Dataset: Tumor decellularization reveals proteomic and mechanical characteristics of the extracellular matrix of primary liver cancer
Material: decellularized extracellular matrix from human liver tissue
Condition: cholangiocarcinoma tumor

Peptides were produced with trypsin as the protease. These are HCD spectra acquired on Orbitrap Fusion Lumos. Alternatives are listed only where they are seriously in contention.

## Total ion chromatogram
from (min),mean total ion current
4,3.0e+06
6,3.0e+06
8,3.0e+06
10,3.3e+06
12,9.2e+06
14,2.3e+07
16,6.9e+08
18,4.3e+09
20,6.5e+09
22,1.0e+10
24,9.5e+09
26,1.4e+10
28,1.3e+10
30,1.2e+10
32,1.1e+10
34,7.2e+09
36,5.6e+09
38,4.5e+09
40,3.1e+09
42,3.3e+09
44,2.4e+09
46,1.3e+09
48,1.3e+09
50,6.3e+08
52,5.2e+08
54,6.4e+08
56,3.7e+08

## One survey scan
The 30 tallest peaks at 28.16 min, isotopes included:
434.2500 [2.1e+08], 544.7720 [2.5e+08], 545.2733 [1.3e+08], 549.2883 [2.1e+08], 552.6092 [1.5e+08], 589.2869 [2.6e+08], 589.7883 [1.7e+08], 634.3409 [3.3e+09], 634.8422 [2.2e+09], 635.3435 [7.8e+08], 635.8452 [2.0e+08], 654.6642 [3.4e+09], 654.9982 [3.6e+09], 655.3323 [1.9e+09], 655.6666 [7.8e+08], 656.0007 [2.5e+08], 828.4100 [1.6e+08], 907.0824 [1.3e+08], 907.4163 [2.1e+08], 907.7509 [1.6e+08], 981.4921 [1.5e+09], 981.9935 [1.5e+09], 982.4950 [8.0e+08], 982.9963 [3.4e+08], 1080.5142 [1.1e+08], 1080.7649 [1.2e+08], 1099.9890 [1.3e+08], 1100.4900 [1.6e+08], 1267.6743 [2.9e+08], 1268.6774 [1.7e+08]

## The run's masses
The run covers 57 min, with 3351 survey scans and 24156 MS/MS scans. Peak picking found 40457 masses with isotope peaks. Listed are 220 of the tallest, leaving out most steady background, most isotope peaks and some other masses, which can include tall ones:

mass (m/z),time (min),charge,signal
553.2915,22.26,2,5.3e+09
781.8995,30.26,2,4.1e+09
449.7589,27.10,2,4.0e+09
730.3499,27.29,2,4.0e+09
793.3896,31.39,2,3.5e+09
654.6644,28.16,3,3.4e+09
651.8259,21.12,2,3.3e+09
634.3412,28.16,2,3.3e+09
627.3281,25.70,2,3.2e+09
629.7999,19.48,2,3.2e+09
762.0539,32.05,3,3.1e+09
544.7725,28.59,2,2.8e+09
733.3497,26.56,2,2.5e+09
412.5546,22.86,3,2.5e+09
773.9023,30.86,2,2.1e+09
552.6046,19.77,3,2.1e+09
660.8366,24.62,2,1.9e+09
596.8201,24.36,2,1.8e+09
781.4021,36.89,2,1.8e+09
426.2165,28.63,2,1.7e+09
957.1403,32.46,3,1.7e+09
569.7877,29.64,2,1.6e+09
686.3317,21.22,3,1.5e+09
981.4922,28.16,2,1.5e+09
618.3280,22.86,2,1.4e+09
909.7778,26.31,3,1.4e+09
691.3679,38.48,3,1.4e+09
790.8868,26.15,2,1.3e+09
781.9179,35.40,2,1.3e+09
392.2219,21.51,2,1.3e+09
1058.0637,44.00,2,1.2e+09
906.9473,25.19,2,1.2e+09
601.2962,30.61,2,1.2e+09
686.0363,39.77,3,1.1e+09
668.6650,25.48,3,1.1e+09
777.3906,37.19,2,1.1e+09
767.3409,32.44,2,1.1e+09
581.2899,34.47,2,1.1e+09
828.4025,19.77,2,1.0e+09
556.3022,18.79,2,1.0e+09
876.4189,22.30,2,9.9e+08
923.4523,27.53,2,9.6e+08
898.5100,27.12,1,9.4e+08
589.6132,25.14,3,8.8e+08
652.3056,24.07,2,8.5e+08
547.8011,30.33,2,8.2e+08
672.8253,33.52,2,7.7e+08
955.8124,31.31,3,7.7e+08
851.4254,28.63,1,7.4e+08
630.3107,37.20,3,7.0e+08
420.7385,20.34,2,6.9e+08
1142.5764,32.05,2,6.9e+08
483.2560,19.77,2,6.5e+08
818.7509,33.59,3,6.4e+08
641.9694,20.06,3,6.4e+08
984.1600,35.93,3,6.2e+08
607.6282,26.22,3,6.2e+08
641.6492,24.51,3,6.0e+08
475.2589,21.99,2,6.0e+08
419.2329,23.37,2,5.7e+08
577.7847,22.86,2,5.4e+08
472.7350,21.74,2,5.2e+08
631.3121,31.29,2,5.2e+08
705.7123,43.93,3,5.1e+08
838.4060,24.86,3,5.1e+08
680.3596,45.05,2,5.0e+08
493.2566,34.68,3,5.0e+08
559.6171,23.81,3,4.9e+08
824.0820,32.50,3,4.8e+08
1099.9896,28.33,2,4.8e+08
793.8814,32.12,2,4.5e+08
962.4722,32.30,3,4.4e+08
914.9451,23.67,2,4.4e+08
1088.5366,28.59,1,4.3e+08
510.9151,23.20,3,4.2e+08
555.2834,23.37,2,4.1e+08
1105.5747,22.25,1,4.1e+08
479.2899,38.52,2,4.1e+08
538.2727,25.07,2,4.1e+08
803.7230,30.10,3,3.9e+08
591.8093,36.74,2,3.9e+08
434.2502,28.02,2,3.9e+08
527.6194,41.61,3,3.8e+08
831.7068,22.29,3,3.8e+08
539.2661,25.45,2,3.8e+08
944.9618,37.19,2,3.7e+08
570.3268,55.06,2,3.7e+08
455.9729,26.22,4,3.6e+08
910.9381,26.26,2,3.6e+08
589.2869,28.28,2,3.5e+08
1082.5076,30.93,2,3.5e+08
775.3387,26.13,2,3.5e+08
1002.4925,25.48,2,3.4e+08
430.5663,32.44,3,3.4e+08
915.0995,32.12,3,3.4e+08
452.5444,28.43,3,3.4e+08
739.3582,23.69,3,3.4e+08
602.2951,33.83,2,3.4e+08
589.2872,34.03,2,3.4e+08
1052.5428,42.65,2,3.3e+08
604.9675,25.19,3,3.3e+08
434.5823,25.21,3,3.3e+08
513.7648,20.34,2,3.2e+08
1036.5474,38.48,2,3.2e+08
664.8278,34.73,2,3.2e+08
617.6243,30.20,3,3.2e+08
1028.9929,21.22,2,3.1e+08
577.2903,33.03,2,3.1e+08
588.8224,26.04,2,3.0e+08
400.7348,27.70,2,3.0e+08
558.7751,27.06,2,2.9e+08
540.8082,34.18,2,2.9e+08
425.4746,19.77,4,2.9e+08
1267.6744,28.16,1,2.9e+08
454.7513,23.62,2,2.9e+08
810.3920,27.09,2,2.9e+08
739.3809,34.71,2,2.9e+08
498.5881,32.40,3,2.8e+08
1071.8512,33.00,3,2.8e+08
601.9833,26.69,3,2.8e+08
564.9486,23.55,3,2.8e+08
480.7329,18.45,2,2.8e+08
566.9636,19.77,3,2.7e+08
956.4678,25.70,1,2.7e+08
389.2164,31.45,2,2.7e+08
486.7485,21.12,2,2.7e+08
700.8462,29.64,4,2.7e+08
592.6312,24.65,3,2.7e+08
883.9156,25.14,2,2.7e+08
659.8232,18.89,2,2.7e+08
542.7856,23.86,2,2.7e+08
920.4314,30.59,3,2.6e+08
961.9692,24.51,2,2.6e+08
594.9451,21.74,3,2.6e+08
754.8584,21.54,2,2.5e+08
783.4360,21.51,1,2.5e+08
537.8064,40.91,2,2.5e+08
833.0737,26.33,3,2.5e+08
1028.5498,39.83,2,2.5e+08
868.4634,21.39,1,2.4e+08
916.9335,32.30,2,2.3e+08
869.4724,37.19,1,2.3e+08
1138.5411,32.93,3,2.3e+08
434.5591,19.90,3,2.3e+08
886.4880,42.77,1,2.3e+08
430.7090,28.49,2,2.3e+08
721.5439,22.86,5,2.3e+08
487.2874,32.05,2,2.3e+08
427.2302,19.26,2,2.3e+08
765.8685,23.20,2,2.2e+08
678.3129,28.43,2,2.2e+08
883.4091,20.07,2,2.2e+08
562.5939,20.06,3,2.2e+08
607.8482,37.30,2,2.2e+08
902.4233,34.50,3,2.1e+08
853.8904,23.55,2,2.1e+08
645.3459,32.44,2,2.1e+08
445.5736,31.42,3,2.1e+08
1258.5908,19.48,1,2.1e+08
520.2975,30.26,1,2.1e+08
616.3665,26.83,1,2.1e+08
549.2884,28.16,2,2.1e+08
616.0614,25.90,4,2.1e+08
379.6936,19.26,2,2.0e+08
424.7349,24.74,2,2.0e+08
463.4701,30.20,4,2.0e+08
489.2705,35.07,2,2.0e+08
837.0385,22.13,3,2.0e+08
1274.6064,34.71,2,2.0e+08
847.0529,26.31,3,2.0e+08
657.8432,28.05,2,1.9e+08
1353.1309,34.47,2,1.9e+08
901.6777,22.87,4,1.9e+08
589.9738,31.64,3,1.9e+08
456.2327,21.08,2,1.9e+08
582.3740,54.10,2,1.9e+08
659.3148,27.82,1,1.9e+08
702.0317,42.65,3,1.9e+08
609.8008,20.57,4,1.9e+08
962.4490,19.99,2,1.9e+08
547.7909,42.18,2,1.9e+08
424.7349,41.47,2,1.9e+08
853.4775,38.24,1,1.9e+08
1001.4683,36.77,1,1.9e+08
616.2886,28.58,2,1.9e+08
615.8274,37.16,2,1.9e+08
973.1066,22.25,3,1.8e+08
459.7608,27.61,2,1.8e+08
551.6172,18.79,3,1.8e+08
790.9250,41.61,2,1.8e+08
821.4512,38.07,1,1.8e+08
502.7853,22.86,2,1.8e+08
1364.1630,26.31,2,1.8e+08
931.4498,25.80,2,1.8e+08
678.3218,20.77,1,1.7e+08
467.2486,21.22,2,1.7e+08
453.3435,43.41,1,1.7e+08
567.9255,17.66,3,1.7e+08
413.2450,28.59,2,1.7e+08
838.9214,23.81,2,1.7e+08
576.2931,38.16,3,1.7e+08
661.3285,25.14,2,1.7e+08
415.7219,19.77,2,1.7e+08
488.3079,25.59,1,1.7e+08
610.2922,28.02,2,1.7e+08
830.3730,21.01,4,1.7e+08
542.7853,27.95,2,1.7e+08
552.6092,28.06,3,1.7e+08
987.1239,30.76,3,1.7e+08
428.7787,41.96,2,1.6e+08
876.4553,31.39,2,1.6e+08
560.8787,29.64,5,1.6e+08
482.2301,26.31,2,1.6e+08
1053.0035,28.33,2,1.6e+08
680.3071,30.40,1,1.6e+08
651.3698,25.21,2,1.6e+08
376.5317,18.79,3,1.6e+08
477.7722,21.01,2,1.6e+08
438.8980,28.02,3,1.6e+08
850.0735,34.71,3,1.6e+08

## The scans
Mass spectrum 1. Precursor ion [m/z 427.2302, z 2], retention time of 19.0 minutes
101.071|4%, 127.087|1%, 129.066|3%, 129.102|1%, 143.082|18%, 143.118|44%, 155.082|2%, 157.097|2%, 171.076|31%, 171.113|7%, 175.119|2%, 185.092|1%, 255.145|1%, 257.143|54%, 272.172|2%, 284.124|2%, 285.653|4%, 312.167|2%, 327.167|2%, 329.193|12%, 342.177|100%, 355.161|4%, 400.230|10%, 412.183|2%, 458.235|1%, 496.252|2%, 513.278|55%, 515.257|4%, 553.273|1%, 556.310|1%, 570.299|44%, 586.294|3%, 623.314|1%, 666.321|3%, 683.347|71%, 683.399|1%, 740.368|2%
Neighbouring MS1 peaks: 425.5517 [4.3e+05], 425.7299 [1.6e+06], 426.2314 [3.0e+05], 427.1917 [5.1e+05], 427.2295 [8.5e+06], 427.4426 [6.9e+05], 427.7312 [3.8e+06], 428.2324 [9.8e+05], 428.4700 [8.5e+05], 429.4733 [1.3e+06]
Peak assignments: 175.12 y(1) +R, 272.17 y(2) +P, 329.19 y(3) +G, 400.23 y(4) +A, 586.29 y(6) +GE, 683.35 y(7) +P, 342.18 y(7)^2+, 171.11 b(2) +GL, 255.15 y(2)-17, 312.17 y(3)-17, 666.32 y(7)-17, 143.12 a(2), 101.07 internal AG-28, 127.09 internal PG-28, 129.07 internal AG, 155.08 internal PG, 284.12 internal PGE, 355.16 internal PGEA, 412.18 internal PGEAG
First choice: GLPGEAGPR
Assignment confidence: 0.99
Protein: Collagen alpha-1(XI) chain (COL11A1, P12107)

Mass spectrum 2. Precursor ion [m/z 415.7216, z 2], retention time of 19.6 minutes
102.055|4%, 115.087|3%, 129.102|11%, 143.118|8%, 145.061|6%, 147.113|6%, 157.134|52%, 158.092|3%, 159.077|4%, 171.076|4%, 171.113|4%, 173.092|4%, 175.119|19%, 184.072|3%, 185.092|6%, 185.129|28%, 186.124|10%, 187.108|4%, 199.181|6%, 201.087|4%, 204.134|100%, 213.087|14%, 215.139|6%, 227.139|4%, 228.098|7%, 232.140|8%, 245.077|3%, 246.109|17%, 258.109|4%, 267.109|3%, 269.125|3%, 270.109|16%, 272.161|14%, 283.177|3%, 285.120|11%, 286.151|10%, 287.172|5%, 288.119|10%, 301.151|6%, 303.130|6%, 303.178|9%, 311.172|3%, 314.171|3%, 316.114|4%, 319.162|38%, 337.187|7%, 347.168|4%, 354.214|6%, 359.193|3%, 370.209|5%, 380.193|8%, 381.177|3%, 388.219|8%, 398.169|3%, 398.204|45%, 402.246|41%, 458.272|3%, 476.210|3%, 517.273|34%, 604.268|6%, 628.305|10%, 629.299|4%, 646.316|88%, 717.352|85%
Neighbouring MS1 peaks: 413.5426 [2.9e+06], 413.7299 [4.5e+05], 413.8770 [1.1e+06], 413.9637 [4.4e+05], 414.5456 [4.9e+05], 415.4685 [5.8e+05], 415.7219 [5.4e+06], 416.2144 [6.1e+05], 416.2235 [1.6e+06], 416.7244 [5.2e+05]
Peak assignments: 175.12 y(1) +R, 303.18 y(2) +Q, 402.25 y(3) +V, 517.27 y(4) +D, 646.32 y(5) +E, 717.35 y(6) +A, 185.13 b(2) +LA, 314.17 b(3) +E, 158.09 y(1)-17, 286.15 y(2)-17, 628.31 y(5)-18, 157.13 a(2), 173.09 internal AE-28, 201.09 internal AE, 245.08 internal ED, 316.11 internal AED, 102.06 imm(E)
First choice: LAEDVQR
Assignment confidence: 0.99
Protein: EMILIN-1 (EMILIN1, Q9Y6C2)

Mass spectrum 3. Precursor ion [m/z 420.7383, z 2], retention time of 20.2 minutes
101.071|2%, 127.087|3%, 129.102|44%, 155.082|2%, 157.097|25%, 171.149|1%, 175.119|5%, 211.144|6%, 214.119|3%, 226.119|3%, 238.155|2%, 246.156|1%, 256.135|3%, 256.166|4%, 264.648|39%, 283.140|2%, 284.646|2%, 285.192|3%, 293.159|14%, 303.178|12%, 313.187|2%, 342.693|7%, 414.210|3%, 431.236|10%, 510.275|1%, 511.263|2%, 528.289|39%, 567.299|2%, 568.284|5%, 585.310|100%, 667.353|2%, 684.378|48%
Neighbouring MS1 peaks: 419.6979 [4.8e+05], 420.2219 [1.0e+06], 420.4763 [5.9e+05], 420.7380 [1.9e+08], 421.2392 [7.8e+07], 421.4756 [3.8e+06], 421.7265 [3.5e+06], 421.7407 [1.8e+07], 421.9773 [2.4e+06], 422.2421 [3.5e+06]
Peak assignments: 175.12 y(1) +R, 246.16 y(2) +A, 303.18 y(3) +G, 431.24 y(4) +Q, 528.29 y(5) +P, 264.65 y(5)^2+, 585.31 y(6) +G, 293.16 y(6)^2+, 684.38 y(7) +V, 342.69 y(7)^2+, 157.10 b(2) +GV, 256.17 b(3) +V, 313.19 b(4) +G, 414.21 y(4)-17, 511.26 y(5)-17, 256.14 y(5)-17^2+, 568.28 y(6)-17, 284.65 y(6)-17^2+, 667.35 y(7)-17, 238.16 b(3)-18, 129.10 a(2), 285.19 a(4), 127.09 internal GP-28, 155.08 internal GP, 226.12 internal PQ, 283.14 internal GPQ, 101.07 imm(Q)
First choice: GVVGPQGAR
Assignment confidence: 0.99
Protein: Collagen alpha-2(I) chain (COL1A2, P08123)

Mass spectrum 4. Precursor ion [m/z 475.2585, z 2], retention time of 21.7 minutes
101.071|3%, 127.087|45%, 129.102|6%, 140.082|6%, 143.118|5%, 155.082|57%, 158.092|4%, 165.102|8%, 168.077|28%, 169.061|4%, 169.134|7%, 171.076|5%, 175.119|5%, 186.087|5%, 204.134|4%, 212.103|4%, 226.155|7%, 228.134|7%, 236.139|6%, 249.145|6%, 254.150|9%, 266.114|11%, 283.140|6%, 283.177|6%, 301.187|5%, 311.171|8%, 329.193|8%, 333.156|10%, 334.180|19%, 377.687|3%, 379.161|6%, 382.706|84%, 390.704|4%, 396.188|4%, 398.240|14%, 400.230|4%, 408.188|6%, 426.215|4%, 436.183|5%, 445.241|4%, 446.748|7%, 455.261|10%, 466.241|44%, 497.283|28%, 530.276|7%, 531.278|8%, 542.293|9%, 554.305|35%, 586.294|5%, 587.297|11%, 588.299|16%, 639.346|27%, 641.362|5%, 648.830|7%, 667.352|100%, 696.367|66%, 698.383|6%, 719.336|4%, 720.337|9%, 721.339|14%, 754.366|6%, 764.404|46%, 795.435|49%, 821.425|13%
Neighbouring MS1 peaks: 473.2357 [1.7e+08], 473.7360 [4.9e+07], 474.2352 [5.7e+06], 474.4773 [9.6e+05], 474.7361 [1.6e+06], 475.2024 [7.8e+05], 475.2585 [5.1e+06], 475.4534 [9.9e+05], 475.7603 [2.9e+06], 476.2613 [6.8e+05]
Peak assignments: 204.13 y(2) +GK, 301.19 y(3) +P, 398.24 y(4) +P, 455.26 y(5) +G, 228.13 y(5)^2+, 542.29 y(6) +S, 639.35 y(7) +P, 696.37 y(8) +G, 795.44 y(9) +V, 446.75 y(10)^2+ +P, 155.08 b(2) +GP, 254.15 b(3) +V, 311.17 b(4) +G, 129.10 y(1)-18, 283.18 y(3)-18, 236.14 b(3)-18, 127.09 a(2), 226.16 a(3)
First choice: GPVGPSGPPGK
Assignment confidence: 0.99
Protein: Collagen alpha-1(III) chain (COL3A1, P02461)

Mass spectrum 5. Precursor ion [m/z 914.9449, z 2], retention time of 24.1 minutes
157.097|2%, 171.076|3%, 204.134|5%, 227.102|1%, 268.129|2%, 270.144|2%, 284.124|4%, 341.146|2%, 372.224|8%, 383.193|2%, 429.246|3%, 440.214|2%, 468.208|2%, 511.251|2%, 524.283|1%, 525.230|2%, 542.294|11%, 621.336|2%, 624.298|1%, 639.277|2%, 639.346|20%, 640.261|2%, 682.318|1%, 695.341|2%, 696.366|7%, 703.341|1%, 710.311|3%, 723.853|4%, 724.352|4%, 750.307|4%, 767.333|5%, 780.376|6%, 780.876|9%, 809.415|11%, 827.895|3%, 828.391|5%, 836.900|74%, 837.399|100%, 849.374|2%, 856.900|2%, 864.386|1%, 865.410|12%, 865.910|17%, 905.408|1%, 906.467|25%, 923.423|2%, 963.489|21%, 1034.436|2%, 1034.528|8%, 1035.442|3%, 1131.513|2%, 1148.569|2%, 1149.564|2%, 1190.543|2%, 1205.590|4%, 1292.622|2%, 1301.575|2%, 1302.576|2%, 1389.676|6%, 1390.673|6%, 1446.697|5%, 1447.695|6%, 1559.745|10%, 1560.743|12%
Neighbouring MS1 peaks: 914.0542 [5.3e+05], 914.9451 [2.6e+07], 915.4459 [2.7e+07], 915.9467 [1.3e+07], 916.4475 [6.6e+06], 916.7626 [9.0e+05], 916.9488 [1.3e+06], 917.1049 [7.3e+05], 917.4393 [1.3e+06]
Peak assignments: 204.13 y(2) +GK, 372.22 y(4) +PA, 429.25 y(5) +G, 542.29 y(6) +P[Oxidation], 639.35 y(7) +P, 696.37 y(8) +G, 809.42 y(9) +P[Oxidation], 906.47 y(10) +P, 963.49 y(11) +G, 1034.53 y(12) +A, 1148.57 y(13) +N, 1205.59 y(14) +G, 1292.62 y(15) +S, 1389.68 y(16) +P, 695.34 y(16)^2+, 1446.70 y(17) +G, 723.85 y(17)^2+, 1559.75 y(18) +P[Oxidation], 780.38 y(18)^2+, 836.90 y(19)^2+ +P[Oxidation], 865.41 y(20)^2+ +G, 157.10 b(2) +VG, 270.14 b(3) +P[Oxidation], 383.19 b(4) +P[Oxidation], 440.21 b(5) +G, 624.30 b(7) +PS, 923.42 b(11), 1190.54 b(14) +PP[Oxidation]G, 827.90 y(19)-18^2+, 828.39 y(19)-17^2+, 856.90 y(20)-17^2+, 849.37 b(10)-17, 905.41 b(11)-18, 171.08 internal GP[Oxidation], 227.10 internal P[Oxidation]P[Oxidation], 268.13 internal P[Oxidation]GP, 284.12 internal GP[Oxidation]P[Oxidation], 341.15 internal GP[Oxidation]P[Oxidation]G, 468.21 internal P[Oxidation]P[Oxidation]GPS, 525.23 internal P[Oxidation]P[Oxidation]GPSG, 724.35 y(17)^2+ 13C, 780.88 y(18)^2+ 13C, 837.40 y(19)^2+ 13C, 865.91 y(20)^2+ 13C, 1149.56 y(13) 13C, 1390.67 y(16) 13C, 1447.70 y(17) 13C, 1560.74 y(18) 13C
First choice: VGP[Oxidation]P[Oxidation]GPSGNAGPP[Oxidation]GPP[Oxidation]GPAGK
Assignment confidence: 0.90
Protein: Collagen alpha-1(I) chain (COL1A1, P02452)

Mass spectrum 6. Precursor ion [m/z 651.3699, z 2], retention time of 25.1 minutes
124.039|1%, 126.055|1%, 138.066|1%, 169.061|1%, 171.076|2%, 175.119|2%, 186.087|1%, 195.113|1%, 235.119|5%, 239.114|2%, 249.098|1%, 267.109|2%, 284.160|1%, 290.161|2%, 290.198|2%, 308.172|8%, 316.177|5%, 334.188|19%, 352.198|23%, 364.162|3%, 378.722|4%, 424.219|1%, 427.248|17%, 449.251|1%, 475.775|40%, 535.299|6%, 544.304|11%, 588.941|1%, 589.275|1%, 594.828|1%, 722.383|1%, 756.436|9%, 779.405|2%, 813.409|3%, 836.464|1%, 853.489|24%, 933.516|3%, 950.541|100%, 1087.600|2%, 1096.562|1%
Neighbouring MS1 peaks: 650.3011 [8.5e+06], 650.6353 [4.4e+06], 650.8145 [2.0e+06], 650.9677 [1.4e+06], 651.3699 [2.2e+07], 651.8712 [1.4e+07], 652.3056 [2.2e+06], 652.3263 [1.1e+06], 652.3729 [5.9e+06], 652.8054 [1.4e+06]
Peak assignments: 175.12 y(1) +R, 756.44 y(7), 378.72 y(7)^2+, 853.49 y(8) +P, 427.25 y(8)^2+, 950.54 y(9) +P, 475.78 y(9)^2+, 1087.60 y(10) +H, 544.30 y(10)^2+, 594.83 y(11)^2+ +T, 352.20 b(3) +ITH, 449.25 b(4) +P, 836.46 y(8)-17, 933.52 y(9)-17, 535.30 y(10)-18^2+, 334.19 b(3)-18, 195.11 internal PP, 235.12 internal HP, 239.11 internal TH
First choice: ITHPPPQAALTR
Assignment confidence: 0.99
Protein: Inhibin beta E chain (INHBE, P58166)

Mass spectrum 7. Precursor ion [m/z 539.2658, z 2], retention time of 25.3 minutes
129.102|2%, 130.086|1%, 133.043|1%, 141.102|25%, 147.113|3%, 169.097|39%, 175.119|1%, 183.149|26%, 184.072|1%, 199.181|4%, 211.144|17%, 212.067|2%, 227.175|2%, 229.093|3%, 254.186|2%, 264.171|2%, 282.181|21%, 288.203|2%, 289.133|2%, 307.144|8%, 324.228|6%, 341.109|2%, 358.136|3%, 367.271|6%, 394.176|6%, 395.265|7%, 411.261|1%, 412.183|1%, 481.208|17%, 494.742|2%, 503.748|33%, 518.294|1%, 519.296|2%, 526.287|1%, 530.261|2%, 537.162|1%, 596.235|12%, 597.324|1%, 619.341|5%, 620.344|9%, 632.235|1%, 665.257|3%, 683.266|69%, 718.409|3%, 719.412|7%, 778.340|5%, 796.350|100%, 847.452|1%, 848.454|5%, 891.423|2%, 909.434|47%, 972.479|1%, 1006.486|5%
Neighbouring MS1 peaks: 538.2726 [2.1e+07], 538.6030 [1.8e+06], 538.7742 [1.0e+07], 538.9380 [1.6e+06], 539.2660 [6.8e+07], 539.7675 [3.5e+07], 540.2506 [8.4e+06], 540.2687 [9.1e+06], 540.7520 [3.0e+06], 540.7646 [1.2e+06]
Peak assignments: 147.11 y(1) +K, 307.14 y(2) +C[Carbamidomethyl], 394.18 y(3) +S, 481.21 y(4) +S, 596.24 y(5) +D, 683.27 y(6) +S, 796.35 y(7) +L, 909.43 y(8) +I, 1006.49 y(9) +P, 503.75 y(9)^2+, 169.10 b(2) +AP, 282.18 b(3) +I, 395.27 b(4) +L, 597.32 b(6) +SD, 129.10 y(1)-18, 130.09 y(1)-17, 289.13 y(2)-18, 665.26 y(6)-18, 778.34 y(7)-18, 891.42 y(8)-18, 494.74 y(9)-18^2+, 264.17 b(3)-18, 141.10 a(2), 254.19 a(3), 367.27 a(4), 530.26 p-18^2+, 183.15 internal PI-28, 199.18 internal IL-28, 211.14 internal PI, 227.18 internal IL, 324.23 internal PIL, 411.26 internal PILS, 526.29 internal PILSD, 133.04 imm(C(cam))
First choice: APILSDSSC[Carbamidomethyl]K
Assignment confidence: 0.99
Protein: Serine protease 1 (PRSS1, P00760, Bos taurus), a common contaminant

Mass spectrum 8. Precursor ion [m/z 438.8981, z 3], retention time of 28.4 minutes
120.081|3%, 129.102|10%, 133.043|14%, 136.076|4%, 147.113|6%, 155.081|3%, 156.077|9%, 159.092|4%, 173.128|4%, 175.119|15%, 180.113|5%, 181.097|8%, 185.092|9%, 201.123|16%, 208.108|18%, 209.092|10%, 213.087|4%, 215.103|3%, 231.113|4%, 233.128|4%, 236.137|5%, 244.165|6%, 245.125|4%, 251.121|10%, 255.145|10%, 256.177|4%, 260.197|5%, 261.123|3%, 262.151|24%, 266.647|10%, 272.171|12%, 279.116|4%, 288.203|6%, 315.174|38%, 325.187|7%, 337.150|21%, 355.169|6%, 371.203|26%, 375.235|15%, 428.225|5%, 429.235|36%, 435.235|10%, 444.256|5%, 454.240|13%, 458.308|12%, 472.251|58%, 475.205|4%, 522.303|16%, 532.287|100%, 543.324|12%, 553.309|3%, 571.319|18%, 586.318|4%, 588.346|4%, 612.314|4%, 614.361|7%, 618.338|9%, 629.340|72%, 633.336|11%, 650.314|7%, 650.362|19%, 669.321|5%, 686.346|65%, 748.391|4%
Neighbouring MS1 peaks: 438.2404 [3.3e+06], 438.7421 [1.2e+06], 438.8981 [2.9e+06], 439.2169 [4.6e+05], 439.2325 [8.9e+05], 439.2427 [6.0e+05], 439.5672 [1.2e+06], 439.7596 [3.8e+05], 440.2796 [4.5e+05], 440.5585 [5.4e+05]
Peak assignments: 175.12 y(1) +R, 272.17 y(2) +P, 435.24 y(3) +Y, 532.29 y(4) +P, 266.65 y(4)^2+, 629.34 y(5) +P, 315.17 y(5)^2+, 256.18 b(2) +RV, 371.20 b(3) +D, 472.25 b(4) +T, 571.32 b(5) +V, 686.35 b(6) +D, 255.15 y(2)-17, 612.31 y(5)-17, 120.08 b(2)-17^2+, 454.24 b(4)-18, 553.31 b(5)-18, 669.32 b(6)-17, 444.26 a(4), 543.32 a(5), 173.13 internal TV-28, 185.09 internal DP-28, 201.12 internal TV, 213.09 internal DP, 215.10 internal VD, 233.13 internal PY-28, 261.12 internal PY, 136.08 imm(Y)
First choice: RVDTVDPPYPR
Assignment confidence: 0.99
Protein: Vitronectin (VTN, P04004)

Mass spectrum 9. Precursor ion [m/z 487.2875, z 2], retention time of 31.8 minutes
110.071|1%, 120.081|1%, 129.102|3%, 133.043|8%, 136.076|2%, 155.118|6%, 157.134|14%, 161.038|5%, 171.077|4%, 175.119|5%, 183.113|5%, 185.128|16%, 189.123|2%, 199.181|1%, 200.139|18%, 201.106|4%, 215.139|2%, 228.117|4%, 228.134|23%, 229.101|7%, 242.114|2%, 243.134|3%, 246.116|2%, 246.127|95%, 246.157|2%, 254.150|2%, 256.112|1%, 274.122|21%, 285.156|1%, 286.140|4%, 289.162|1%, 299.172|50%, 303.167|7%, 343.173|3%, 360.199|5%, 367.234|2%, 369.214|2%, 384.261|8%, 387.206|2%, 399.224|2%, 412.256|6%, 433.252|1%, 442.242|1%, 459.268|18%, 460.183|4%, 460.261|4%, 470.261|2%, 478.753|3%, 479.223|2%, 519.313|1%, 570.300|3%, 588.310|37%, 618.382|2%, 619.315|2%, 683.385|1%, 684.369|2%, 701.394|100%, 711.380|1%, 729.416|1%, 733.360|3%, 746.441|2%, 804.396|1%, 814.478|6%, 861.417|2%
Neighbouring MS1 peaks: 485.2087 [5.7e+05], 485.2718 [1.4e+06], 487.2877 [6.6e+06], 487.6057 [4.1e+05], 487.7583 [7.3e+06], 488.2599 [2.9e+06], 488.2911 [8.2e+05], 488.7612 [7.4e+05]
Peak assignments: 519.31 y(5), 618.38 y(6) +V, 746.44 y(7) +Q, 228.13 b(2) +NL, 129.10 y(1)-18, 729.42 y(7)-17, 200.14 a(2)
First choice: NLQVALTSK
Assignment confidence: 0.90
Protein: Collagen alpha-3(VI) chain (COL6A3, P12111)

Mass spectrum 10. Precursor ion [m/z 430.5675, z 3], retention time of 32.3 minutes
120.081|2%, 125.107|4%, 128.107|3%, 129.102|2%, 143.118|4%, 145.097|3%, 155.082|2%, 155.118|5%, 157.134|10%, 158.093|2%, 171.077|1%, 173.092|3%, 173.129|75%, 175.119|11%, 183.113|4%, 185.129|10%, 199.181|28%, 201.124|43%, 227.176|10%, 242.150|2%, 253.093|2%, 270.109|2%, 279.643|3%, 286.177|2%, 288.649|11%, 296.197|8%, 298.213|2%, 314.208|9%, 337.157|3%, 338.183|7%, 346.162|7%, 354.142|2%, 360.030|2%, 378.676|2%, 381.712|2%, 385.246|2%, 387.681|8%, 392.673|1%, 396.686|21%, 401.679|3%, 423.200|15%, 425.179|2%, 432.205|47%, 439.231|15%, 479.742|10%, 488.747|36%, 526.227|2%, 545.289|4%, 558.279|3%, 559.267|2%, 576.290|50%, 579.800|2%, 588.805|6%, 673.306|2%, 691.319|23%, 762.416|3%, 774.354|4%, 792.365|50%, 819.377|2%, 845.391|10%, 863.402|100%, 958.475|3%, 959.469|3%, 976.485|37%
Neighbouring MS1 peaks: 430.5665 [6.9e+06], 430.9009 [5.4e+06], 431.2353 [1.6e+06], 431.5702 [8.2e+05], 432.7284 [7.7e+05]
Peak assignments: 175.12 y(1) +R, 338.18 y(2) +Y, 439.23 y(3) +T, 576.29 y(4) +H, 288.65 y(4)^2+, 691.32 y(5) +D, 346.16 y(5)^2+, 792.37 y(6) +T, 396.69 y(6)^2+, 863.40 y(7) +A, 432.21 y(7)^2+, 976.49 y(8) +I, 488.75 y(8)^2+, 545.29 y(9)^2+ +I, 588.81 y(10)^2+ +S, 201.12 b(2) +LS, 314.21 b(3) +I, 158.09 y(1)-17, 558.28 y(4)-18, 559.27 y(4)-17, 279.64 y(4)-18^2+, 673.31 y(5)-18, 337.16 y(5)-18^2+, 774.35 y(6)-18, 387.68 y(6)-18^2+, 845.39 y(7)-18, 423.20 y(7)-18^2+, 958.48 y(8)-18, 479.74 y(8)-18^2+, 579.80 y(10)-18^2+, 183.11 b(2)-18, 296.20 b(3)-18, 173.13 a(2), 145.10 internal AT-28, 155.08 internal AT-18, 157.13 internal IA-28, 173.09 internal AT, 185.13 internal IA, 199.18 internal II-28, 227.18 internal II, 253.09 internal DH, 286.18 internal IAT, 298.21 internal IIA, 354.14 internal TDH, 385.25 internal SIIA, 425.18 internal ATDH, 959.47 y(8)-18 13C
First choice: LSIIATDHTYR
Assignment confidence: 0.99
Protein: Collagen alpha-1(VI) chain (COL6A1, P12109)

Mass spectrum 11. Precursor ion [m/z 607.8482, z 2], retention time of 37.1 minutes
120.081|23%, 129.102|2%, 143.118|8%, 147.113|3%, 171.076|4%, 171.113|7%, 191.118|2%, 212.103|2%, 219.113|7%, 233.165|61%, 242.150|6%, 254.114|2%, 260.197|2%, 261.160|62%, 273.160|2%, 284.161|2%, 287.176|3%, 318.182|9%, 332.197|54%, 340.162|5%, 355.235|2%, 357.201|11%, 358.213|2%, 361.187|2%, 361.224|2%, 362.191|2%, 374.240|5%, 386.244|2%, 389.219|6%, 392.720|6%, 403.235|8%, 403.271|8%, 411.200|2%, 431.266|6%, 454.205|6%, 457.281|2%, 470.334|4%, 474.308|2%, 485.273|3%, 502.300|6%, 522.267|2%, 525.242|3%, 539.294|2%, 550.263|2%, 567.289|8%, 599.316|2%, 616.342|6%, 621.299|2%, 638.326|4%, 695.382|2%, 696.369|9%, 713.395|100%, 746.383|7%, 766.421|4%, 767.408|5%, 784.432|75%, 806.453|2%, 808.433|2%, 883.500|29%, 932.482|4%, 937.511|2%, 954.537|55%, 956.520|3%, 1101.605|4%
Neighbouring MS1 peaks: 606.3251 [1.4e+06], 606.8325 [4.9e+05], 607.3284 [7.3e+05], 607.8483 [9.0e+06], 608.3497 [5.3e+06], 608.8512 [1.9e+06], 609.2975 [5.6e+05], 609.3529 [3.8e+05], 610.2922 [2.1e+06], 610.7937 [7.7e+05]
Peak assignments: 147.11 y(1) +K, 260.20 y(2) +L, 374.24 y(3) +N, 616.34 y(5) +NQ, 357.20 y(6)^2+ +P, 784.43 y(7) +A, 392.72 y(7)^2+, 883.50 y(8) +V, 954.54 y(9) +A, 1101.61 y(10) +F, 261.16 b(2) +LF, 332.20 b(3) +A, 431.27 b(4) +V, 502.30 b(5) +A, 713.40 b(7) +PN, 129.10 y(1)-18, 485.27 y(4)-17, 599.32 y(5)-17, 767.41 y(7)-17, 937.51 y(9)-17, 695.38 b(7)-18, 696.37 b(7)-17, 233.17 a(2), 403.27 a(4), 474.31 a(5), 143.12 internal AV-28, 171.11 internal AV, 191.12 internal FA-28, 212.10 internal PN, 219.11 internal FA, 242.15 internal AVA, 318.18 internal FAV, 340.16 internal PNQ, 389.22 internal FAVA, 411.20 internal APNQ, 454.21 internal PNQN, 567.29 internal PNQNL, 120.08 imm(F)
First choice: LFAVAPNQNLK
Assignment confidence: 0.99
Protein: Collagen alpha-2(VI) chain (COL6A2, P12110)

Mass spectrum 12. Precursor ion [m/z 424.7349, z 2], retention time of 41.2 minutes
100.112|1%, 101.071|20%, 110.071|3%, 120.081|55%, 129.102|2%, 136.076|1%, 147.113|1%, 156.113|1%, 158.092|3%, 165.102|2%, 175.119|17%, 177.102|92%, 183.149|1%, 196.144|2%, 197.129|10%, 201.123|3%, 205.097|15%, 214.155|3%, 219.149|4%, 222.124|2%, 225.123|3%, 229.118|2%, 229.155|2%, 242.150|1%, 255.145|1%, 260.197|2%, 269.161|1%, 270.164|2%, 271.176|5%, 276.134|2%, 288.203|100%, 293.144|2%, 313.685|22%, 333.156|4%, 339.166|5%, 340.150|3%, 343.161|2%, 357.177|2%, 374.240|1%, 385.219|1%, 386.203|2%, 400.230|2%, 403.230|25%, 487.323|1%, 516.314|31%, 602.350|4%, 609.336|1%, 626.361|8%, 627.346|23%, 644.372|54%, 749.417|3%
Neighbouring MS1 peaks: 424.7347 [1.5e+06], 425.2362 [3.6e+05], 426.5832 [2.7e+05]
Peak assignments: 175.12 y(1) +R, 288.20 y(2) +L, 403.23 y(3) +D, 516.31 y(4) +L, 644.37 y(5) +Q, 205.10 b(2) +GF, 333.16 b(3) +Q, 158.09 y(1)-17, 271.18 y(2)-17, 385.22 y(3)-18, 386.20 y(3)-17, 626.36 y(5)-18, 627.35 y(5)-17, 313.69 y(5)-18^2+, 177.10 a(2), 201.12 internal LD-28, 214.16 internal QL-28, 229.12 internal LD, 242.15 internal QL, 276.13 internal FQ, 357.18 internal QLD, 101.07 imm(Q), 120.08 imm(F)
First choice: GFQLDLR
Assignment confidence: 0.95
Protein: Fibrillin-1 (FBN1, P35555)

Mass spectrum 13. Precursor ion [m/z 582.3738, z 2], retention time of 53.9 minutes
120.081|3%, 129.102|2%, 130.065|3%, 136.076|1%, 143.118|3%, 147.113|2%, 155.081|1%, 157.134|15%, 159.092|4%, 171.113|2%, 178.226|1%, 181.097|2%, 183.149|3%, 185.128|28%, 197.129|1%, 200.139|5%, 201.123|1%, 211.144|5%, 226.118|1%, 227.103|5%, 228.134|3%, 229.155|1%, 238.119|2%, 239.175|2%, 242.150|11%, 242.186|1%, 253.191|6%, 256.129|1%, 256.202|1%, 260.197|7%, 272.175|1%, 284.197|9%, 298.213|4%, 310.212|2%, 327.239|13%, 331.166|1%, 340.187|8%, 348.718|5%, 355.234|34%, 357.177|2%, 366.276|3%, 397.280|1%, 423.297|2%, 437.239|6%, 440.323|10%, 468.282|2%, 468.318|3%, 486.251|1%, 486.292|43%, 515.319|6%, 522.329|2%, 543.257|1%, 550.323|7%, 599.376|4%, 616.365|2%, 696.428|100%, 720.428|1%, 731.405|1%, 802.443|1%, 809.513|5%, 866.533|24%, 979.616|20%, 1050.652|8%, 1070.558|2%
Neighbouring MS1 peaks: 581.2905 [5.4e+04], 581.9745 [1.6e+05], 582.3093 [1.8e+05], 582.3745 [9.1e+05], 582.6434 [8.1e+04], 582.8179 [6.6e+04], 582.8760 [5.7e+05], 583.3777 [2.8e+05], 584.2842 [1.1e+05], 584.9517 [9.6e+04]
Peak assignments: 147.11 y(1) +K, 260.20 y(2) +I, 486.29 y(4) +PE, 599.38 y(5) +L, 696.43 y(6) +P, 348.72 y(6)^2+, 809.51 y(7) +I, 866.53 y(8) +G, 979.62 y(9) +L, 1050.65 y(10) +A, 185.13 b(2) +IA, 298.21 b(3) +L, 355.23 b(4) +G, 468.32 b(5) +I, 129.10 y(1)-18, 242.19 y(2)-18, 468.28 y(4)-18, 157.13 a(2), 327.24 a(4), 440.32 a(5), 143.12 internal LG-28, 171.11 internal LG, 183.15 internal IP-28, 211.14 internal IP, 227.10 internal PE, 242.15 internal ALG, 284.20 internal LGI, 340.19 internal LPE, 437.24 internal PLPE, 550.32 internal PLPEI
First choice: IALGIPLPEIK
Assignment confidence: 0.99
Protein: Carbamoyl-phosphate synthase [ammonia], mitochondrial (CPS1, P31327)

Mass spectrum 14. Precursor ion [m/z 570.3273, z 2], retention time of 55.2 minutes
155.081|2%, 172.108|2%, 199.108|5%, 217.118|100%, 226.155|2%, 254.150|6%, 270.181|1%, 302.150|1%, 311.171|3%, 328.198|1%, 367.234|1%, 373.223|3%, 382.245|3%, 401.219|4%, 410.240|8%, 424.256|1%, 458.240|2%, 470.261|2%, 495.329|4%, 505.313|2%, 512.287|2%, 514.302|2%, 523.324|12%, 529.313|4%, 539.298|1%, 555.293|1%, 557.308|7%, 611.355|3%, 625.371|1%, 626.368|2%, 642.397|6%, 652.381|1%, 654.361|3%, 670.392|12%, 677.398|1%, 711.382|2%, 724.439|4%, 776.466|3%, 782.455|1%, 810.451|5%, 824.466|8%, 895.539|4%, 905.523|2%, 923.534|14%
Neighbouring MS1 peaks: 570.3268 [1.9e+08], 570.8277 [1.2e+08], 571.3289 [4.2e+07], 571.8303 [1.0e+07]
Peak assignments: 217.12 y(2) +PT, 470.26 y(5) +PGV, 302.15 b(3) +FPG, 401.22 b(4) +V, 458.24 b(5) +G, 557.31 b(6) +V, 670.39 b(7) +L, 824.47 b(9) +PG, 923.53 b(10) +V, 199.11 y(2)-18, 539.30 b(6)-18, 652.38 b(7)-18, 905.52 b(10)-18, 373.22 a(4), 529.31 a(6), 642.40 a(7), 895.54 a(10), 155.08 internal PG, 254.15 internal PGV, 270.18 internal GVL, 311.17 internal PGVG, 367.23 internal GVLP, 410.24 internal PGVGV, 523.32 internal PGVGVL
First choice: FPGVGVLPGVPT
Assignment confidence: 0.99
Protein: Elastin (ELN, P15502)

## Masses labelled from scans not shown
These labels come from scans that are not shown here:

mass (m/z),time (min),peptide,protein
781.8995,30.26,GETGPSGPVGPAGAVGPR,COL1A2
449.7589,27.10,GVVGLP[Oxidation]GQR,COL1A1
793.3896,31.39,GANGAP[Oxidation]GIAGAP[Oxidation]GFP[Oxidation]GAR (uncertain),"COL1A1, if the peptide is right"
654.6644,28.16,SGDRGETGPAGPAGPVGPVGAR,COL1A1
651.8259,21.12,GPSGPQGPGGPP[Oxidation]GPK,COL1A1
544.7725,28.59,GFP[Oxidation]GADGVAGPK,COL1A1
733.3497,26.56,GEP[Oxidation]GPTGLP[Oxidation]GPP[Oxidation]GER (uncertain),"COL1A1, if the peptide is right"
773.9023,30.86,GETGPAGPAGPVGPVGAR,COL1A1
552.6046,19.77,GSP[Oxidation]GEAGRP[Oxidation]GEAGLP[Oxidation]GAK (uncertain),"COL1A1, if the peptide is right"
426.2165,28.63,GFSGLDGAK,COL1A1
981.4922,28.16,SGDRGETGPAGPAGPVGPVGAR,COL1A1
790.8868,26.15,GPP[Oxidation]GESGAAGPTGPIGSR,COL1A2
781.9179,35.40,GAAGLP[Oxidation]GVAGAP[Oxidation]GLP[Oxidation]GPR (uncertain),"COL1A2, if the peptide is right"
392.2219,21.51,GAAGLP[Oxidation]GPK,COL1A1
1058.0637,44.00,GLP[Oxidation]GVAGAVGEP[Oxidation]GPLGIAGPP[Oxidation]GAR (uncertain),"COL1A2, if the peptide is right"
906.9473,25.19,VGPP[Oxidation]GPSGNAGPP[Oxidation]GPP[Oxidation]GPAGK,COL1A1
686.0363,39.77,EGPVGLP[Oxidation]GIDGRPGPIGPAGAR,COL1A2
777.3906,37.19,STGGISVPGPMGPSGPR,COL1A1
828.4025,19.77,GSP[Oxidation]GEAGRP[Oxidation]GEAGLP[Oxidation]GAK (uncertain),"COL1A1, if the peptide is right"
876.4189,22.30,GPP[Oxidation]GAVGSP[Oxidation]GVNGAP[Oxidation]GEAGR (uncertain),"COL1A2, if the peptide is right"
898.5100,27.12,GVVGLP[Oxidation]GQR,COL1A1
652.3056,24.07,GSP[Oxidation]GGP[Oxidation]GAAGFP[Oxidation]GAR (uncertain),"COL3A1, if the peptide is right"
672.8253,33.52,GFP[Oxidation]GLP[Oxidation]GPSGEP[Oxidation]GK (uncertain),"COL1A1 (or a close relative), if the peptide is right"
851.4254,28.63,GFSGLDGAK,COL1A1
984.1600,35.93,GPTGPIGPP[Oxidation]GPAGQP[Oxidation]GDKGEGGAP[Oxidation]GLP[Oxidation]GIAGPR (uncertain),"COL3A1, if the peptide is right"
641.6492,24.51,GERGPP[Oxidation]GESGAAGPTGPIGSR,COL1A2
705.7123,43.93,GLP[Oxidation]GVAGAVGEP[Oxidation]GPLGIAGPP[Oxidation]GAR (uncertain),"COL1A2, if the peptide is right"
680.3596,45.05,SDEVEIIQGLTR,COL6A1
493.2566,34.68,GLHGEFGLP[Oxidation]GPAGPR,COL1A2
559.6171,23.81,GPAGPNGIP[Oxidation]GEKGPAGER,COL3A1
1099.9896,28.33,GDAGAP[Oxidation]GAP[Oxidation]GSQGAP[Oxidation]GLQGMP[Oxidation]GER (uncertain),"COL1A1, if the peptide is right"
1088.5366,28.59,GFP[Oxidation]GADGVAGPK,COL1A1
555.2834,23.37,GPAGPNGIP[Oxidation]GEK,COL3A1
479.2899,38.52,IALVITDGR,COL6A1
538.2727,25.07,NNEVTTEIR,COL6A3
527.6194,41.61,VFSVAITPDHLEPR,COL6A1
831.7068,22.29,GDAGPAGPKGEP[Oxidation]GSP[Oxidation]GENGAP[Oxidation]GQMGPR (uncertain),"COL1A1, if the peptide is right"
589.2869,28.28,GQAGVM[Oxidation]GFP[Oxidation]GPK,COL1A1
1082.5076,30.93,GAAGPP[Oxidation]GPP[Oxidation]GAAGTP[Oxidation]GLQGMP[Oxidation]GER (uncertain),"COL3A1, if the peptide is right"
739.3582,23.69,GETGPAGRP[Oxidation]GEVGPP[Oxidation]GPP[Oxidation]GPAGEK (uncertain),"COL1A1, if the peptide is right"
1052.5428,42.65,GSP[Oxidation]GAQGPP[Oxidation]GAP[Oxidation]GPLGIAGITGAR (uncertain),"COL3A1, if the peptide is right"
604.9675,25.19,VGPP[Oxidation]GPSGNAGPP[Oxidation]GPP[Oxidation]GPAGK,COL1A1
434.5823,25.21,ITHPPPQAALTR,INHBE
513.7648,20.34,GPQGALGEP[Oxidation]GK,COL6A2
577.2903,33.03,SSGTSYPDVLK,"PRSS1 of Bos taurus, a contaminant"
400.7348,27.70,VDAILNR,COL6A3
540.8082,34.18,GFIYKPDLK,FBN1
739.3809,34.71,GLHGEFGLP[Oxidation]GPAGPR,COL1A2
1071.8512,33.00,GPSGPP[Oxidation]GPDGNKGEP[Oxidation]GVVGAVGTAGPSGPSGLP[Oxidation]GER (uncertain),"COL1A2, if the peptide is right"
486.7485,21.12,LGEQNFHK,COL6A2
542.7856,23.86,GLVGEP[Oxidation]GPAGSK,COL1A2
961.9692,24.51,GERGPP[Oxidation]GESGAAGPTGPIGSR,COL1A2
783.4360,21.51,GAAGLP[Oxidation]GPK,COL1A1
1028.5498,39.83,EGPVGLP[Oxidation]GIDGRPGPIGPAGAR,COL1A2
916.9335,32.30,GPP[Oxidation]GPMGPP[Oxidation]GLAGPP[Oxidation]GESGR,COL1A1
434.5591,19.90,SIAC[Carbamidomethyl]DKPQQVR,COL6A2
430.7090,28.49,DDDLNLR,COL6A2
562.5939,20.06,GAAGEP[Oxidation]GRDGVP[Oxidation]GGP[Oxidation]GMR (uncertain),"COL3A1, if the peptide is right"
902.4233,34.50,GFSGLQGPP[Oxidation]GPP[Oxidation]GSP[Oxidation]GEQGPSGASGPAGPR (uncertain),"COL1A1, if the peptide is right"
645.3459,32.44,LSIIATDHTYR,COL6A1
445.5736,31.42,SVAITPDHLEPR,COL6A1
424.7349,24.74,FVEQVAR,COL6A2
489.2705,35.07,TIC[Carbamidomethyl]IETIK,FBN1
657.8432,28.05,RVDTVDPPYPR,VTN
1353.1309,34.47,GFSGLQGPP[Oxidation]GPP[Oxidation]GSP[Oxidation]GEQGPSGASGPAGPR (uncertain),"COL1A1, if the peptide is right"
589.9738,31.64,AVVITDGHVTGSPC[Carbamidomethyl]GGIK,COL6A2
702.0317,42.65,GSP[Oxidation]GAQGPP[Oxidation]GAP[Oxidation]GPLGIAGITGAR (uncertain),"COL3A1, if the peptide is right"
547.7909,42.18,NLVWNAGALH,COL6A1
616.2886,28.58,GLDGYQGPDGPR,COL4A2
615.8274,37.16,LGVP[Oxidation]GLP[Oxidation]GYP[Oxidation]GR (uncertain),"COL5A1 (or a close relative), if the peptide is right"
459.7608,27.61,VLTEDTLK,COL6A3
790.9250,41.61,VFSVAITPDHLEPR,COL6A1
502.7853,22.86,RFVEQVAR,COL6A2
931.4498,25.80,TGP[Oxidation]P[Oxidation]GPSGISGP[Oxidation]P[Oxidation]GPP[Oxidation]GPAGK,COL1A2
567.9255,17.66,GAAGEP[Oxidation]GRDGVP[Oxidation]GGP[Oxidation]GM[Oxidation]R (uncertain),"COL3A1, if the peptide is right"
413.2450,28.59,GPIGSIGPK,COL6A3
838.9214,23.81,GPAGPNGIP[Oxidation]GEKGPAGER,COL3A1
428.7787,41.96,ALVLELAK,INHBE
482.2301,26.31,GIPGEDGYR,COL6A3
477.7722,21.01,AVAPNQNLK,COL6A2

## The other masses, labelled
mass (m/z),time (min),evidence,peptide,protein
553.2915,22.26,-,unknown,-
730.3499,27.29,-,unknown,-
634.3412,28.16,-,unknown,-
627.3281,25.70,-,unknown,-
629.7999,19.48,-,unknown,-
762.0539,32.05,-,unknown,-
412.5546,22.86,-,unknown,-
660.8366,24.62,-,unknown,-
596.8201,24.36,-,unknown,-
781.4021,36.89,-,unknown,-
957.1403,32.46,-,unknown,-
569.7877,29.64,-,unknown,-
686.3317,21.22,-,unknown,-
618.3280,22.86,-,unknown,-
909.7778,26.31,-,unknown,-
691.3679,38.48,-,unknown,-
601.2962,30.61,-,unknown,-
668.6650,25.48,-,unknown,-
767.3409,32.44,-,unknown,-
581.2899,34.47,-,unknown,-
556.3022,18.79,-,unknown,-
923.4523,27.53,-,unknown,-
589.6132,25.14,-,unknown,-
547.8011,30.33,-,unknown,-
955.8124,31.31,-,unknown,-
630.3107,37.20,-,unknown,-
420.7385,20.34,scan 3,GVVGPQGAR,COL1A2
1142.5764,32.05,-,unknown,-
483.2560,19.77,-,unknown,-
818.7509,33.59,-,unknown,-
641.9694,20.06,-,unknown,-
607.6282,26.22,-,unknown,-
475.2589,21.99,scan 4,GPVGPSGPPGK,COL3A1
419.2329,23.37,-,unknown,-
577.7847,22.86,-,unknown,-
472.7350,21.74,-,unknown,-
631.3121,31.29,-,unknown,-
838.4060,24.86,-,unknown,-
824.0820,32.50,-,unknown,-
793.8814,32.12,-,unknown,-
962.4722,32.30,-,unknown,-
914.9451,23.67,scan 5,VGP[Oxidation]P[Oxidation]GPSGNAGPP[Oxidation]GPP[Oxidation]GPAGK,COL1A1
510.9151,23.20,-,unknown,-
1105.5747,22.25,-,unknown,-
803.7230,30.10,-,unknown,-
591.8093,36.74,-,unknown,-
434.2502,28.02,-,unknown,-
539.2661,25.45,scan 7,APILSDSSC[Carbamidomethyl]K,"PRSS1 of Bos taurus, a contaminant"
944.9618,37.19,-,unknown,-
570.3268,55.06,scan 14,FPGVGVLPGVPT,ELN
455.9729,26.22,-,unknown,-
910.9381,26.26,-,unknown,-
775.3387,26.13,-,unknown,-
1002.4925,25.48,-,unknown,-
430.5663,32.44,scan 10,LSIIATDHTYR,COL6A1
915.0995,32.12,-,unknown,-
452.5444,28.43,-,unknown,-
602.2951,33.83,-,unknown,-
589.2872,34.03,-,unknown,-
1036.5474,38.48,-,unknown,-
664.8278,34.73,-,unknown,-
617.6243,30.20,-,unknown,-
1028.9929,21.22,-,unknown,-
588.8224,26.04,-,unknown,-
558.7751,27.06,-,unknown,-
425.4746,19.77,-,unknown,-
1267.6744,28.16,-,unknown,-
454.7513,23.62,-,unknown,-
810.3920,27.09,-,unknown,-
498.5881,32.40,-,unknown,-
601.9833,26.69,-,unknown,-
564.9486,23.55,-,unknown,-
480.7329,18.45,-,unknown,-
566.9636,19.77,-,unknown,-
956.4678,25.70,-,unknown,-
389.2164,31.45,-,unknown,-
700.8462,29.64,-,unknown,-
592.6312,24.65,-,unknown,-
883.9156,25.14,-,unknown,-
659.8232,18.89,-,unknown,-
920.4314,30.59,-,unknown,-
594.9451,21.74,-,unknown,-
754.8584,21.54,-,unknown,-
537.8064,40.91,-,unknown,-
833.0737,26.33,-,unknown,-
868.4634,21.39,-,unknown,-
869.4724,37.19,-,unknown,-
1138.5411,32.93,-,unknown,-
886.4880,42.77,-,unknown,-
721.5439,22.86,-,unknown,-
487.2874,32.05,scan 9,NLQVALTSK,COL6A3
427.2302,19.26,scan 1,GLPGEAGPR,COL11A1
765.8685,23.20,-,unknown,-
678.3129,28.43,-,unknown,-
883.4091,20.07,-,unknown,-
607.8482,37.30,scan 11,LFAVAPNQNLK,COL6A2
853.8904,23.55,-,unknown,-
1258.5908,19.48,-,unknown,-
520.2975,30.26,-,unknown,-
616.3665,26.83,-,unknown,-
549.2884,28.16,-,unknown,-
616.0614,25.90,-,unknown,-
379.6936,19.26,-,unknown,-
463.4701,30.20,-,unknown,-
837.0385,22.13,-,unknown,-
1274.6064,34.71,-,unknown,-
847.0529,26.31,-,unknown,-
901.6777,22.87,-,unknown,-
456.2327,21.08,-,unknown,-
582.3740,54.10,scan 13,IALGIPLPEIK,CPS1
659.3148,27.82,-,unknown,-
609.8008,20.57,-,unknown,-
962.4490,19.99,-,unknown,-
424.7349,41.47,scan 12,GFQLDLR,FBN1
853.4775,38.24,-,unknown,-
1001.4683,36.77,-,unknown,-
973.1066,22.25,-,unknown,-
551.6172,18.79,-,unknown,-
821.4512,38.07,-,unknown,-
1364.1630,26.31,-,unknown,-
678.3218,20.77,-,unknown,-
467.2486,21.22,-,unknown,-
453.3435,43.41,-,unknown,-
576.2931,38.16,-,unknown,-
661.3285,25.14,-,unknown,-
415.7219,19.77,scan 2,LAEDVQR,EMILIN1
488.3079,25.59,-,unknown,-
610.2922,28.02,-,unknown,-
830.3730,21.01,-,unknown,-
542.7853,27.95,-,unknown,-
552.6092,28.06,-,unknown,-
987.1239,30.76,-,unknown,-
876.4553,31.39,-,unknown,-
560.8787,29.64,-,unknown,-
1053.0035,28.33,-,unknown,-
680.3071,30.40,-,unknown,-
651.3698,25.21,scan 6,ITHPPPQAALTR,INHBE
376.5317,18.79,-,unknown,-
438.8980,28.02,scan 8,RVDTVDPPYPR,VTN
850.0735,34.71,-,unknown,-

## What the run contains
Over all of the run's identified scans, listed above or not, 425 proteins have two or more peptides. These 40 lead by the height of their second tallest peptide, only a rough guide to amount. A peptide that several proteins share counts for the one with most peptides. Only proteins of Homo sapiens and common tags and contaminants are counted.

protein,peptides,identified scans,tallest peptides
"Collagen alpha-1(I) chain (COL1A1, P02452)",70,243,4.0e+09 3.5e+09 3.4e+09
"Collagen alpha-2(I) chain (COL1A2, P08123)",75,169,4.1e+09 2.0e+09 1.3e+09
"Collagen alpha-1(III) chain (COL3A1, P02461)",60,183,8.5e+08 6.2e+08 6.0e+08
"Collagen alpha-1(VI) chain (COL6A1, P12109)",126,201,5.0e+08 4.1e+08 3.8e+08
"Collagen alpha-2(VI) chain (COL6A2, P12110)",91,147,3.2e+08 3.1e+08 2.7e+08
"Serine protease 1 (PRSS1, P00760, Bos taurus), a common contaminant",51,84,3.8e+08 3.1e+08 2.1e+08
"Collagen alpha-3(VI) chain (COL6A3, P12111)",211,277,4.1e+08 3.0e+08 2.3e+08
"Fibrillin-1 (FBN1, P35555)",139,209,2.9e+08 2.0e+08 1.9e+08
"Inhibin beta E chain (INHBE, P58166)",41,72,3.3e+08 1.6e+08 1.3e+08
"Collagen alpha-2(IV) chain (COL4A2, P08572)",23,44,1.9e+08 1.4e+08 1.0e+08
"Carbamoyl-phosphate synthase [ammonia], mitochondrial (CPS1, P31327)",183,259,1.9e+08 1.3e+08 1.1e+08
"Elastin (ELN, P15502)",43,58,3.7e+08 1.0e+08 6.0e+07
"Collagen alpha-2(V) chain (COL5A2, P05997)",28,38,1.3e+08 9.9e+07 7.8e+07
"EMILIN-1 (EMILIN1, Q9Y6C2)",44,55,1.7e+08 7.5e+07 5.8e+07
"Vitronectin (VTN, P04004)",27,50,1.9e+08 7.3e+07 6.0e+07
"Elongation factor 1-alpha 1 (EEF1A1, P68104) (or a close relative)",35,44,5.4e+07 5.2e+07 3.8e+07
"EGF-containing fibulin-like extracellular matrix protein 1 (EFEMP1, Q12805)",17,21,5.8e+07 5.2e+07 4.1e+07
"Collagen alpha-1(V) chain (COL5A1, P20908)",14,33,1.9e+08 5.0e+07 2.8e+07
"All-trans-retinol dehydrogenase [NAD(+)] ADH1B (ADH1B, P00325)",16,20,5.4e+07 4.7e+07 2.9e+07
"Histone H3.3 (H3-3A, P84243) (or a close relative)",8,12,4.8e+07 4.5e+07 2.3e+07
"Basement membrane-specific heparan sulfate proteoglycan core protein (HSPG2, P98160)",126,154,5.9e+07 4.4e+07 3.9e+07
"Stromal cell-derived factor 1 (CXCL12, P48061)",6,11,7.2e+07 4.3e+07 3.3e+07
"Clusterin (CLU, P10909)",26,32,4.8e+07 3.6e+07 2.4e+07
"L-xylulose reductase (DCXR, Q7Z4W1)",20,22,4.9e+07 3.5e+07 2.5e+07
"Actin, cytoplasmic 2 (ACTG1, P63261)",28,33,4.8e+07 3.4e+07 3.1e+07
"Complement C3 (C3, P01024)",19,29,3.5e+07 3.3e+07 3.2e+07
"All-trans-retinol dehydrogenase [NAD(+)] ADH4 (ADH4, P08319)",16,23,3.3e+07 3.2e+07 1.7e+07
"Histone H2B type 1-D (H2BC5, P58876) (or a close relative)",9,12,3.4e+07 3.2e+07 1.3e+07
"Tubulin beta-4B chain (TUBB4B, P68371) (or a close relative)",40,53,3.2e+07 3.0e+07 2.0e+07
"Argininosuccinate synthase (ASS1, P00966)",18,21,3.6e+07 2.9e+07 2.6e+07
"Transforming growth factor-beta-induced protein ig-h3 (TGFBI, Q15582)",41,55,4.2e+07 2.6e+07 2.6e+07
"Hemoglobin subunit beta (HBB, P68871)",19,25,4.2e+07 2.5e+07 2.3e+07
"Serum amyloid P-component (APCS, P02743)",15,16,5.4e+07 2.5e+07 1.7e+07
"Peroxiredoxin-1 (PRDX1, Q06830)",11,11,2.9e+07 2.4e+07 1.7e+07
"Tubulin alpha-1B chain (TUBA1B, P68363) (or a close relative)",28,35,4.0e+07 2.3e+07 2.3e+07
"Keratin, type II cytoskeletal 8 (KRT8, P05787)",22,27,2.2e+07 2.2e+07 1.5e+07
"Asporin (ASPN, Q9BXN1)",20,24,3.3e+07 2.1e+07 1.4e+07
"Fibrinogen beta chain (FGB, P02675)",19,20,3.0e+07 2.1e+07 1.9e+07
"Latent-transforming growth factor beta-binding protein 1 (LTBP1, Q14766)",15,20,2.2e+07 2.1e+07 1.7e+07
"Hemoglobin subunit alpha (HBA1, P69905)",14,22,7.0e+07 2.0e+07 1.7e+07